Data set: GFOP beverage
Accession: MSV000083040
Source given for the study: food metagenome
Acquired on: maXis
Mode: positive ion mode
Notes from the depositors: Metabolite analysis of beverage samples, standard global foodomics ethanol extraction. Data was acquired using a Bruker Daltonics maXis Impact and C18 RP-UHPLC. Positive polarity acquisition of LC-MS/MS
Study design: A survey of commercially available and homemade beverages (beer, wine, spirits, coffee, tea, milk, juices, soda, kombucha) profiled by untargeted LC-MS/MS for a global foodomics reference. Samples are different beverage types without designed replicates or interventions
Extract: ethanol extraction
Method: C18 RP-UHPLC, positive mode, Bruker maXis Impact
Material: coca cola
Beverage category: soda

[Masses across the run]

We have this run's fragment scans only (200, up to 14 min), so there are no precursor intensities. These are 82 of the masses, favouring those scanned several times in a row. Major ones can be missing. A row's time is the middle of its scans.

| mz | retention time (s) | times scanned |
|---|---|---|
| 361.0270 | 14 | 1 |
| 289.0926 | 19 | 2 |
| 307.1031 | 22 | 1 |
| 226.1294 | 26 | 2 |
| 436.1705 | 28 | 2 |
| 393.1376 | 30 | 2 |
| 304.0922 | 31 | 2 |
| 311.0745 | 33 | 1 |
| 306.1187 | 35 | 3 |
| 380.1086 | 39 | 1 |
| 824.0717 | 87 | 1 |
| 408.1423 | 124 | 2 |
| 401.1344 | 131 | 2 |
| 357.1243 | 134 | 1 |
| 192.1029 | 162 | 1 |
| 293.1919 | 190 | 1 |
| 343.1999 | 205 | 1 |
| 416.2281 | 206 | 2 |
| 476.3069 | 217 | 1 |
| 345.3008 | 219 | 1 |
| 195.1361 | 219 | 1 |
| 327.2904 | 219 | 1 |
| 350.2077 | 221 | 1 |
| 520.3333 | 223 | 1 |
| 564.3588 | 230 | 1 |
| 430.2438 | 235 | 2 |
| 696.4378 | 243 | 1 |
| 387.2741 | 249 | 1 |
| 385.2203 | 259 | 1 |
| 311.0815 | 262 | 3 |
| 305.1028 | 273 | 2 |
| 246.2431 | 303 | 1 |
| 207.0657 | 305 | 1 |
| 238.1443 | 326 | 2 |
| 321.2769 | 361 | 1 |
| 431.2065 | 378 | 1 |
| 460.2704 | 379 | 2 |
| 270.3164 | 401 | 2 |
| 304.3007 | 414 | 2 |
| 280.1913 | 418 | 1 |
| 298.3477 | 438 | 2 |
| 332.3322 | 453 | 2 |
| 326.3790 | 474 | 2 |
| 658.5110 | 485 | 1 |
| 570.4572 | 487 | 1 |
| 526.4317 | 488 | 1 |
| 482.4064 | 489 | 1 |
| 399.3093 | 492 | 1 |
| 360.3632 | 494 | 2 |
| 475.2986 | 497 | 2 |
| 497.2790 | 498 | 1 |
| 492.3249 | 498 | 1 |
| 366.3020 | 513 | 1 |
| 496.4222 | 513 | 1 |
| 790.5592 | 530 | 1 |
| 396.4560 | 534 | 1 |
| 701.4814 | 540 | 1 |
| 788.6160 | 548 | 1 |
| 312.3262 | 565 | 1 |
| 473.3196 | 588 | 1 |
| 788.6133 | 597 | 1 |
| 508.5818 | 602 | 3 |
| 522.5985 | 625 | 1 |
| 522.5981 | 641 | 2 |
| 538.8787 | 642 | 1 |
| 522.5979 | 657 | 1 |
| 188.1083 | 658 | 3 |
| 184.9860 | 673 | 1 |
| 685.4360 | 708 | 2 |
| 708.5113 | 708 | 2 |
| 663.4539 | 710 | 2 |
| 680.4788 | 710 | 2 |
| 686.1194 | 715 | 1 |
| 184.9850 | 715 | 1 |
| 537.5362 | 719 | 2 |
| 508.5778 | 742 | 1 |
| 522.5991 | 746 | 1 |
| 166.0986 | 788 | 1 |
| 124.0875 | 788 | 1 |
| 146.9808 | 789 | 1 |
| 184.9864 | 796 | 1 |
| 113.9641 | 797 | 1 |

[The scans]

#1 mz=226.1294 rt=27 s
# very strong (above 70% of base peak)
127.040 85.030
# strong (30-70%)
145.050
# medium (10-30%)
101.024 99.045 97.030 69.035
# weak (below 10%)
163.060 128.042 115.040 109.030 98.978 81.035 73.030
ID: [M+NH4]+ of C8H16O6; a weak lead is Eleutheroside C, CCOC1OC(CO)C(O)C(O)C1O or something close to it. Class: Organooxygen compounds.
Peak assignments:
- 85.030: C4H5O2+
- 99.045: C5H7O2+
- 101.024: C4H5O3+
- 109.030: C6H5O2+
- 115.040: C5H7O3+
- 127.040: C6H7O3+
- 145.050: C6H9O4+
- 163.060: C6H11O5+

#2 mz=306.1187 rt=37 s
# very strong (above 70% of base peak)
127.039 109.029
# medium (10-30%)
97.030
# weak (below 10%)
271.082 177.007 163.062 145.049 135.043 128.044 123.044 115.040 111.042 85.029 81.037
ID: C12H20NO8+; most likely C12H16O8 as [M+NH4]+. No structure assigned.
Possible structures for C12H16O8 [M+NH4]+ (probability):
- 0.23 O=Cc1ccc(COC2OC(CO)C(O)C(O)C2O)o1
- 0.08 OCc1ccc(C2OCC3OC(O)C(O)C(O)C3O2)o1 (in silico)
- 0.69 not listed
Peak assignments:
- 85.029: C4H5O2+
- 97.030: C5H5O2+
- 109.029: C6H5O2+ (C6H15NO6 lost)
- 115.040: C5H7O3+ (C7H13NO5 lost)
- 123.044: C7H7O2+ (C5H13NO6 lost)
- 127.039: C6H7O3+ (C6H13NO5 lost)
- 271.082: C12H15O7+ (H2O + NH3 lost)

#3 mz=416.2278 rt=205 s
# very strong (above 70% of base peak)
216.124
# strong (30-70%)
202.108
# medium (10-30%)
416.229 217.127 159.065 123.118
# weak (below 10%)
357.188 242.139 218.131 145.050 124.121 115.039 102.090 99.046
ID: C20H34NO8+; most likely C20H33NO8 as [M+H]+. No structure assigned.
Possible structures for C20H33NO8 [M+H]+ (probability):
- 0.17 COC(=O)CCC(=O)OCCN1C(C)(C)CC(OC(=O)CCC(=O)O)CC1(C)C (in silico)
- 0.83 not listed
Peak assignments:
- 115.039: C5H7O3+
- 123.118: C9H15+
- 145.050: C6H9O4+
- 159.065: C7H11O4+
- 202.108: C9H16NO4+
- 216.124: C10H18NO4+
- 242.139: C12H20NO4+ (C8H14O4 lost)
- 416.229: C20H34NO8+ (precursor)

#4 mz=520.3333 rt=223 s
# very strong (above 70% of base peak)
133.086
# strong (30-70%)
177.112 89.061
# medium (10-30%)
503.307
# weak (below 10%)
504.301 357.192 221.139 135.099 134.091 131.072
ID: undecaethylene glycol, OCCOCCOCCOCCOCCOCCOCCOCCOCCOCCOCCO; C22H46O12, [M+NH4]+. No standard was run. Class: Organooxygen compounds.
Possible structures for C22H46O12 [M+NH4]+ (probability):
- 0.94 undecaethylene glycol, OCCOCCOCCOCCOCCOCCOCCOCCOCCOCCOCCO
- 0.06 not listed
Peak assignments:
- 89.061: C4H9O2+ (*CCOCCO)
- 133.086: C6H13O3+ (*CCOCCOCCO)
- 177.112: C8H17O4+ (*CCOCCOCCOCCO)
- 221.139: C10H21O5+ (*CCOCCOCCOCCOCCO)
- 503.307: C22H47O12+ (NH3 lost)

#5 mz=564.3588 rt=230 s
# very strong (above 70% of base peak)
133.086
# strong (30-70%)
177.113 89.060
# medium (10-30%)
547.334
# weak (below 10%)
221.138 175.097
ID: dodecaethylene glycol, OCCOCCOCCOCCOCCOCCOCCOCCOCCOCCOCCOCCO; C24H50O13, [M+NH4]+. No standard was run. Class: Organooxygen compounds.
Possible structures for C24H50O13 [M+NH4]+ (probability):
- 0.96 dodecaethylene glycol, OCCOCCOCCOCCOCCOCCOCCOCCOCCOCCOCCOCCO
- 0.04 not listed
Peak assignments:
- 89.060: C4H9O2+ (*CCOCCO)
- 133.086: C6H13O3+ (*CCOCCOCCO)
- 175.097: C8H15O4+
- 177.113: C8H17O4+ (*CCOCCOCCOCCO)
- 221.138: C10H21O5+ (*CCOCCOCCOCCOCCO)
- 547.334: C24H51O13+ (NH3 lost)

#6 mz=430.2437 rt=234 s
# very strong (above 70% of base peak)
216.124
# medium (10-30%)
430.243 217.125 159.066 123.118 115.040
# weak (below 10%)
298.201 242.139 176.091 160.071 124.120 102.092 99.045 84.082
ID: Likely COC(=O)CCC(=O)OCCN1C(C)(C)CC(OC(=O)CCC(=O)OC)CC1(C)C (C21H35NO8, [M+H]+). Class: Carboxylic acids and derivatives.
Possible structures for C21H35NO8 [M+H]+ (probability):
- 0.78 COC(=O)CCC(=O)OCCN1C(C)(C)CC(OC(=O)CCC(=O)OC)CC1(C)C
- 0.22 not listed
Peak assignments:
- 99.045: C5H7O2+
- 102.092: C5H12NO+
- 123.118: C9H15+
- 159.066: C7H11O4+ (*CCOC(=O)CCC(=O)OC)
- 216.124: C10H18NO4+
- 242.139: C12H20NO4+ (C9H16O4 lost)
- 430.243: C21H36NO8+ (precursor)

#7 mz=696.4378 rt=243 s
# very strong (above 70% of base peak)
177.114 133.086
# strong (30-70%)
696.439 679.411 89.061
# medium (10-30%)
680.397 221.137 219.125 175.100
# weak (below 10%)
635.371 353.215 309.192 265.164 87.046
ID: Likely HO-PEG15-OH, OCCOCCOCCOCCOCCOCCOCCOCCOCCOCCOCCOCCOCCOCCOCCO (C30H62O16, [M+NH4]+). Class: Organooxygen compounds.
Possible structures for C30H62O16 [M+NH4]+ (probability):
- 0.74 HO-PEG15-OH, OCCOCCOCCOCCOCCOCCOCCOCCOCCOCCOCCOCCOCCOCCOCCO
- 0.26 not listed
Peak assignments:
- 89.061: C4H9O2+ (*CCOCCO)
- 133.086: C6H13O3+ (*CCOCCOCCO)
- 175.100: C11H13NO+•
- 219.125: C13H17NO2+•
- 309.192: C14H29O7+ (*CCOCCOCCOCCOCCOCCOCCO)
- 679.411: C30H63O16+ (NH3 lost)
- 696.439: C30H66NO16+ (precursor)

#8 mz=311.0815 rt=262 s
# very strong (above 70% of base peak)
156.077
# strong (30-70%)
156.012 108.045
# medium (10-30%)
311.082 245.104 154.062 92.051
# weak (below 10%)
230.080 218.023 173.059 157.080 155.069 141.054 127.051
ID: Likely Sulfadimethoxine, COc1cc(NS(=O)(=O)c2ccc(N)cc2)nc(OC)n1 (C12H14N4O4S, [M+H]+). Class: Benzene and substituted derivatives.
Possible structures for C12H14N4O4S [M+H]+ (probability):
- 0.79 Sulfadimethoxine, COc1cc(NS(=O)(=O)c2ccc(N)cc2)nc(OC)n1
- 0.09 sulphamoprine, COc1cc(OC)nc(NS(=O)(=O)c2ccc(N)cc2)n1
- 0.05 Sulfadoxine, COc1ncnc(NS(=O)(=O)c2ccc(N)cc2)c1OC
- 0.07 not listed
Peak assignments:
- 92.051: C6H6N+ (*c1ccc(N)cc1)
- 108.045: C6H6NO+
- 127.051: C5H7N2O2+ (C7H8N2O2S lost)
- 154.062: C6H8N3O2+ (*Nc1cc(OC)nc(OC)n1)
- 156.012: C6H6NO2S+ (*S(=O)(=O)c1ccc(N)cc1)
- 156.077: C6H10N3O2+ (*Nc1cc(OC)nc(OC)n1)
- 218.023: C6H8N3O4S+ (*S(=O)(=O)Nc1cc(OC)nc(OC)n1)
- 245.104: C12H13N4O2+ (H2O2S lost)
- 311.082: C12H15N4O4S+ (precursor)

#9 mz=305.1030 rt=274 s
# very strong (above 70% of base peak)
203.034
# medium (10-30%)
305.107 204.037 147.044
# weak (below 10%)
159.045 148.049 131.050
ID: Oxypeucedanin, C16H16O6, [M+H]+, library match (level 2). SMILES CC(C)(O)C(O)COc1c2ccoc2cc2oc(=O)ccc12. Compound class: Phenylpropanoids and polyketides / Coumarins and derivatives.
Peak assignments:
- 131.050: C9H7O+ (C7H10O5 lost)
- 147.044: C9H7O2+ (C7H10O4 lost)
- 159.045: C10H7O2+ (C6H10O4 lost)
- 203.034: C11H7O4+ (*Oc1c2ccoc2cc2oc(=O)ccc12)

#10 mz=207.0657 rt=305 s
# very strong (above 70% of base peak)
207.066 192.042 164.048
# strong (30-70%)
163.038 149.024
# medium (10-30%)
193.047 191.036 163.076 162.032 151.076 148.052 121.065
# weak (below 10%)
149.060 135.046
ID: C11H10O4, [M+H]+: Citropten or an isomer (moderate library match). COc1cc(OC)c2ccc(=O)oc2c1. Belongs to Phenylpropanoids and polyketides / Coumarins and derivatives.
Peak assignments:
- 121.065: C8H9O+ (C3H2O3 lost)
- 148.052: C9H8O2+•
- 149.024: C8H5O3+ (C3H6O lost)
- 149.060: C9H9O2+ (C2H2O2 lost)
- 151.076: C9H11O2+ (C2O2 lost)
- 162.032: C9H6O3+•
- 163.076: C10H11O2+ (CO2 lost)
- 164.048: C9H8O3+•
- 192.042: C10H8O4+•
- 207.066: C11H11O4+ (precursor)

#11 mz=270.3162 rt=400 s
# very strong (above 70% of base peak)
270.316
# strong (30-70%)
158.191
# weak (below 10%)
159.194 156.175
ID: Likely Dimethyldioctylammonium, CCCCCCCC[N+](C)(C)CCCCCCCC (C18H40N, [M]+). Class: Organonitrogen compounds.
Possible structures for C18H40N [M]+ (probability):
- 0.83 Dimethyldioctylammonium, CCCCCCCC[N+](C)(C)CCCCCCCC
- 0.17 not listed
Peak assignments:
- 156.175: C10H22N+ (C8H18 lost)
- 158.191: C10H24N+ (C8H16 lost)
- 270.316: C18H40N+ (precursor)

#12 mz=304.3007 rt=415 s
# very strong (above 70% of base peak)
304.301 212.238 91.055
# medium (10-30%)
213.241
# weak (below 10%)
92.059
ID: [M]+ of C21H38N: Benzododecinium, CCCCCCCCCCCC[N+](C)(C)Cc1ccccc1, or an isomer much like it. Class: Benzene and substituted derivatives.
Peak assignments:
- 91.055: C7H7+
- 212.238: C14H30N+ (C7H8 lost)
- 304.301: C21H38N+ (precursor)

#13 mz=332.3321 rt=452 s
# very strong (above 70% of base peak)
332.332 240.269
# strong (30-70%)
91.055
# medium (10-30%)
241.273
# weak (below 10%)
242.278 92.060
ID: [M]+ of C23H42N: Benzyl-dimethyl-tetradecylammonium, CCCCCCCCCCCCCC[N+](C)(C)Cc1ccccc1, or an isomer much like it. Class: Benzene and substituted derivatives.
Peak assignments:
- 91.055: C7H7+
- 240.269: C16H34N+ (C7H8 lost)
- 332.332: C23H42N+ (precursor)

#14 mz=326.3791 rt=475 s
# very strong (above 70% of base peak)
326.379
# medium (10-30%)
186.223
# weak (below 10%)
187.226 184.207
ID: [M]+ of C22H48N: Didecyl-dimethylammonium, CCCCCCCCCC[N+](C)(C)CCCCCCCCCC, or an isomer much like it. Class: Organonitrogen compounds.
Peak assignments:
- 184.207: C12H26N+ (C10H22 lost)
- 186.223: C12H28N+ (C10H20 lost)
- 326.379: C22H48N+ (precursor)

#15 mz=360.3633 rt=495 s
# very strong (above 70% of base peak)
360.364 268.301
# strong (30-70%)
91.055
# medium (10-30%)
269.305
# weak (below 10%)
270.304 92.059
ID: [M]+ of C25H46N: Cetalkonium, CCCCCCCCCCCCCCCC[N+](C)(C)Cc1ccccc1, or an isomer much like it. Class: Benzene and substituted derivatives.
Peak assignments:
- 91.055: C7H7+
- 268.301: C18H38N+ (C7H8 lost)
- 360.364: C25H46N+ (precursor)

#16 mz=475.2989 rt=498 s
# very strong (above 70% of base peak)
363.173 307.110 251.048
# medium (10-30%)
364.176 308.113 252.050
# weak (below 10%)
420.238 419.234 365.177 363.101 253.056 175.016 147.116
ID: C28H44O4P+; most likely C28H43O4P as [M+H]+. No structure assigned. Class: Organic phosphoric acids and derivatives.
Peak assignments:
- 251.048: C12H12O4P+
- 307.110: C16H20O4P+ (C12H24 lost)
- 363.173: C20H28O4P+ (C8H16 lost)

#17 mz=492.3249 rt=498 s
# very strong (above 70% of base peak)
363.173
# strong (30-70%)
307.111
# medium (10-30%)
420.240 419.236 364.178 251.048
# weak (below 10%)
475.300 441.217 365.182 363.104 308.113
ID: Elutes with scan 16, and the two masses fit one molecule, C28H43O4P, as [M+H]+ there and [M+NH4]+ here. [M+NH4]+ of C28H43O4P; best candidate, uncertain: bis(2,4-ditert-butylphenyl) hydrogen phosphate, CC(C)(C)c1ccc(OP(=O)(O)Oc2ccc(C(C)(C)C)cc2C(C)(C)C)c(C(C)(C)C)c1. Class: Organic phosphoric acids and derivatives.
Possible structures for C28H43O4P [M+NH4]+ (probability):
- 0.64 bis(2,4-ditert-butylphenyl) hydrogen phosphate, CC(C)(C)c1ccc(OP(=O)(O)Oc2ccc(C(C)(C)C)cc2C(C)(C)C)c(C(C)(C)C)c1
- 0.04 bis(2,6-ditert-butylphenyl) hydrogen phosphate, CC(C)(C)c1cccc(C(C)(C)C)c1OP(=O)(O)Oc1c(C(C)(C)C)cccc1C(C)(C)C
- 0.03 bis(3,5-ditert-butylphenyl) hydrogen phosphate, CC(C)(C)c1cc(OP(=O)(O)Oc2cc(C(C)(C)C)cc(C(C)(C)C)c2)cc(C(C)(C)C)c1
- 0.29 not listed
Peak assignments:
- 251.048: C12H12O4P+
- 307.111: C16H20O4P+ (C12H27N lost)
- 363.173: C20H28O4P+ (C8H19N lost)
- 419.236: C24H36O4P+ (C4H11N lost)
- 475.300: C28H44O4P+ (NH3 lost)

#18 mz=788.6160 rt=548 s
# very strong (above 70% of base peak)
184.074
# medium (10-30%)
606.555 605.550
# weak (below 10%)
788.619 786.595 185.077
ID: [M+H]+ of PC 36:1, C44H86NO8P (rule-based lipid annotation).
Peak assignments:
- 184.074: C5H15NO4P+
- 605.550: C39H73O4+ (C5H14NO4P lost)
- 788.619: C44H87NO8P+ (precursor)

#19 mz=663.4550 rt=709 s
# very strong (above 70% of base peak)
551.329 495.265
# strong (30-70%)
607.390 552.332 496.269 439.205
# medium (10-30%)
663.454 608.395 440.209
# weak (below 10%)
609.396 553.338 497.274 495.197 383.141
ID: [M+H]+ of Tris(2,4-di-tert-butylphenyl)phosphate (C42H63O4P); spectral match. CC(C)(C)c1ccc(OP(=O)(Oc2ccc(C(C)(C)C)cc2C(C)(C)C)Oc2ccc(C(C)(C)C)cc2C(C)(C)C)c(C(C)(C)C)c1. Compound class: Organic acids and derivatives > Organic phosphoric acids and derivatives.
Peak assignments:
- 383.141: C22H24O4P+
- 439.205: C26H32O4P+
- 551.329: C34H48O4P+ (C8H16 lost)
- 663.454: C42H64O4P+ (precursor)

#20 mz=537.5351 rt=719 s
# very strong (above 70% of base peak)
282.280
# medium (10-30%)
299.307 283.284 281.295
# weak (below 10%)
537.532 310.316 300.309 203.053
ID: [M+H]+ of C34H68N2O2; a weak lead is N-[2-(hexadecanoylamino)ethyl]hexadecanamide, CCCCCCCCCCCCCCCC(=O)NCCNC(=O)CCCCCCCCCCCCCCC or something close to it. Class: Fatty Acyls.
Peak assignments:
- 281.295: C18H37N2+
- 282.280: C18H36NO+
- 299.307: C18H39N2O+
- 537.532: C34H69N2O2+ (precursor)

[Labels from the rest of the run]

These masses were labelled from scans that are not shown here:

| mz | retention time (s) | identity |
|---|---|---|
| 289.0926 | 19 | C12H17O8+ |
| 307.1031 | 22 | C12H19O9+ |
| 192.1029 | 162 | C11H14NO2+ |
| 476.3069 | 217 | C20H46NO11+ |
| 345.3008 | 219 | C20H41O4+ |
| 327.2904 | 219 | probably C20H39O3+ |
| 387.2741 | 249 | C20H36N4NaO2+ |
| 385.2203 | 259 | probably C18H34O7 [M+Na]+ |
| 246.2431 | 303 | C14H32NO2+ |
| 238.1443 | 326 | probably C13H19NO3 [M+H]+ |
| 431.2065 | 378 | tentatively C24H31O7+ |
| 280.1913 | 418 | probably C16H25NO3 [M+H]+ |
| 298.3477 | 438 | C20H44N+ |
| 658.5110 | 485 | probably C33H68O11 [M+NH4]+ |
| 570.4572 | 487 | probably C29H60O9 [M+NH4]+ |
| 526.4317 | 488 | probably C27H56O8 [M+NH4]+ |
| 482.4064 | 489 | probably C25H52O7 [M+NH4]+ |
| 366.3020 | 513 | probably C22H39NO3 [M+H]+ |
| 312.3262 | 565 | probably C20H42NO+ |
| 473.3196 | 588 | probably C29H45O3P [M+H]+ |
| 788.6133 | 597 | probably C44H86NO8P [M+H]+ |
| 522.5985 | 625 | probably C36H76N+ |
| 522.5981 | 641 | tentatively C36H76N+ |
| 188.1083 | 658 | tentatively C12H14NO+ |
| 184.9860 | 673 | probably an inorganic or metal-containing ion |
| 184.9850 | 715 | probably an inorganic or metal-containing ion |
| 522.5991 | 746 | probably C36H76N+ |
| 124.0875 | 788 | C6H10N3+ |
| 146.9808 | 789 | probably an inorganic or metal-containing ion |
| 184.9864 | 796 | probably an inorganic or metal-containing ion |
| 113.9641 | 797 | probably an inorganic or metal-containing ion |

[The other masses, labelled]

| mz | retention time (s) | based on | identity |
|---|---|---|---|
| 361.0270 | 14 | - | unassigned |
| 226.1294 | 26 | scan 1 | tentatively Eleutheroside C or an isomer, C8H16O6 [M+NH4]+ |
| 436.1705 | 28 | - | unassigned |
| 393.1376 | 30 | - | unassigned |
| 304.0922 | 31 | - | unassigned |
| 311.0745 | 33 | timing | probably [M+Na]+ of the molecule that gives 306.1187 (C12H16O8) |
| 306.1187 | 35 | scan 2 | probably C12H16O8 [M+NH4]+ |
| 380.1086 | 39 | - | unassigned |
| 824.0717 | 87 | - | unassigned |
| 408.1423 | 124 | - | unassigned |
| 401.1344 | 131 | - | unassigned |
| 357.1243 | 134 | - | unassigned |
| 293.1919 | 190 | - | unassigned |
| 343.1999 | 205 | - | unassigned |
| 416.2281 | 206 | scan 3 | probably C20H33NO8 [M+H]+ |
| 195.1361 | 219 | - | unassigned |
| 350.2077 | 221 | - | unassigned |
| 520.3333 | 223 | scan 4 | undecaethylene glycol, C22H46O12 [M+NH4]+, usually a lab contaminant |
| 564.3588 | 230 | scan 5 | dodecaethylene glycol, C24H50O13 [M+NH4]+, usually a lab contaminant |
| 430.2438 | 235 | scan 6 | likely COC(=O)CCC(=O)OCCN1C(C)(C)CC(OC(=O)CCC(=O)OC)CC1(C)C, C21H35NO8 [M+H]+, usually a lab contaminant |
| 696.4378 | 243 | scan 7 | likely HO-PEG15-OH, C30H62O16 [M+NH4]+, usually a lab contaminant |
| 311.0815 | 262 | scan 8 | likely Sulfadimethoxine, C12H14N4O4S [M+H]+, often an added standard |
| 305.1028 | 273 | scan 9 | putatively Oxypeucedanin, C16H16O6 [M+H]+ |
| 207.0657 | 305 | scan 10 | tentatively Citropten or an isomer, C11H10O4 [M+H]+ |
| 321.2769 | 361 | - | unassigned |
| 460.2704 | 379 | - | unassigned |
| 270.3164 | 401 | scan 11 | likely Dimethyldioctylammonium, C18H40N [M]+, usually a lab contaminant |
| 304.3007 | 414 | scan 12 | Benzododecinium or an isomer, C21H38N [M]+, usually a lab contaminant |
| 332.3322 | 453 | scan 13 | Benzyl-dimethyl-tetradecylammonium or an isomer, C23H42N [M]+, usually a lab contaminant |
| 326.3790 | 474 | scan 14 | Didecyl-dimethylammonium or an isomer, C22H48N [M]+, usually a lab contaminant |
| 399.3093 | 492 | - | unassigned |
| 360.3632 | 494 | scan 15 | Cetalkonium or an isomer, C25H46N [M]+, usually a lab contaminant |
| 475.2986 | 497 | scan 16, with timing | probably [M+H]+ of the molecule that gives 492.3249 (C28H43O4P), usually a lab contaminant |
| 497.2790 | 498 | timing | probably [M+Na]+ of the molecule that gives 492.3249 (C28H43O4P), usually a lab contaminant |
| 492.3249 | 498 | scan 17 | tentatively bis(2,4-ditert-butylphenyl) hydrogen phosphate, C28H43O4P [M+NH4]+, usually a lab contaminant |
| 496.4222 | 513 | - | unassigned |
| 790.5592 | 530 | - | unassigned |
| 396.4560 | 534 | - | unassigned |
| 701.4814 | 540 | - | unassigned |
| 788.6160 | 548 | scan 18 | PC 36:1, C44H86NO8P [M+H]+ |
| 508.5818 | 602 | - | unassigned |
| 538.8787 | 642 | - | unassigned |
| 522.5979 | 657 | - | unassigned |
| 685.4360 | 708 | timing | probably [M+Na]+ of the molecule that gives 663.4539 (putatively Tris(2,4-di-tert-butylphenyl)phosphate), usually a lab contaminant |
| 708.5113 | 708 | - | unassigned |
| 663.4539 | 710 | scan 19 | putatively Tris(2,4-di-tert-butylphenyl)phosphate, C42H63O4P [M+H]+, usually a lab contaminant |
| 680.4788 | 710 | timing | probably [M+NH4]+ of the molecule that gives 663.4539 (putatively Tris(2,4-di-tert-butylphenyl)phosphate), usually a lab contaminant |
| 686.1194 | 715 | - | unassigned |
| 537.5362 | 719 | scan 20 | tentatively N-[2-(hexadecanoylamino)ethyl]hexadecanamide or an isomer, C34H68N2O2 [M+H]+, usually a lab contaminant |
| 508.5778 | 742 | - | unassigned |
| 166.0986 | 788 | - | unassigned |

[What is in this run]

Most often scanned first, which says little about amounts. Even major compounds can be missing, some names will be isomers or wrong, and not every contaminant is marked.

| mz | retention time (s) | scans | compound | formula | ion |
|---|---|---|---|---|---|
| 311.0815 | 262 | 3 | likely Sulfadimethoxine, often an added standard | C12H14N4O4S | [M+H]+ |
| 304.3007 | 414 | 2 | Benzododecinium or an isomer, usually a lab contaminant | C21H38N | [M]+ |
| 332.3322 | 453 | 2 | Benzyl-dimethyl-tetradecylammonium or an isomer, usually a lab contaminant | C23H42N | [M]+ |
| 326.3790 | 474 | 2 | Didecyl-dimethylammonium or an isomer, usually a lab contaminant | C22H48N | [M]+ |
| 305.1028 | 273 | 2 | putatively Oxypeucedanin | C16H16O6 | [M+H]+ |
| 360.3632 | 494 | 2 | Cetalkonium or an isomer, usually a lab contaminant | C25H46N | [M]+ |
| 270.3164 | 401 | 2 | likely Dimethyldioctylammonium, usually a lab contaminant | C18H40N | [M]+ |
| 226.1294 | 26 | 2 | tentatively Eleutheroside C or an isomer | C8H16O6 | [M+NH4]+ |
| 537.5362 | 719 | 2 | tentatively N-[2-(hexadecanoylamino)ethyl]hexadecanamide or an isomer, usually a lab contaminant | C34H68N2O2 | [M+H]+ |
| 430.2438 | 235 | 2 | likely COC(=O)CCC(=O)OCCN1C(C)(C)CC(OC(=O)CCC(=O)OC)CC1(C)C, usually a lab contaminant | C21H35NO8 | [M+H]+ |
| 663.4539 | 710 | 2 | putatively Tris(2,4-di-tert-butylphenyl)phosphate, usually a lab contaminant | C42H63O4P | [M+H]+ |
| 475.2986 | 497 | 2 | tentatively bis(2,4-ditert-butylphenyl) hydrogen phosphate, usually a lab contaminant | C28H43O4P | probably [M+H]+ |
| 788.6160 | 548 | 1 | PC 36:1 | C44H86NO8P | [M+H]+ |
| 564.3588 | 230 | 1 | dodecaethylene glycol, usually a lab contaminant | C24H50O13 | [M+NH4]+ |
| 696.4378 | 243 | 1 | likely HO-PEG15-OH, usually a lab contaminant | C30H62O16 | [M+NH4]+ |
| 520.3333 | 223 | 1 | undecaethylene glycol, usually a lab contaminant | C22H46O12 | [M+NH4]+ |
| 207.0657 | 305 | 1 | tentatively Citropten or an isomer | C11H10O4 | [M+H]+ |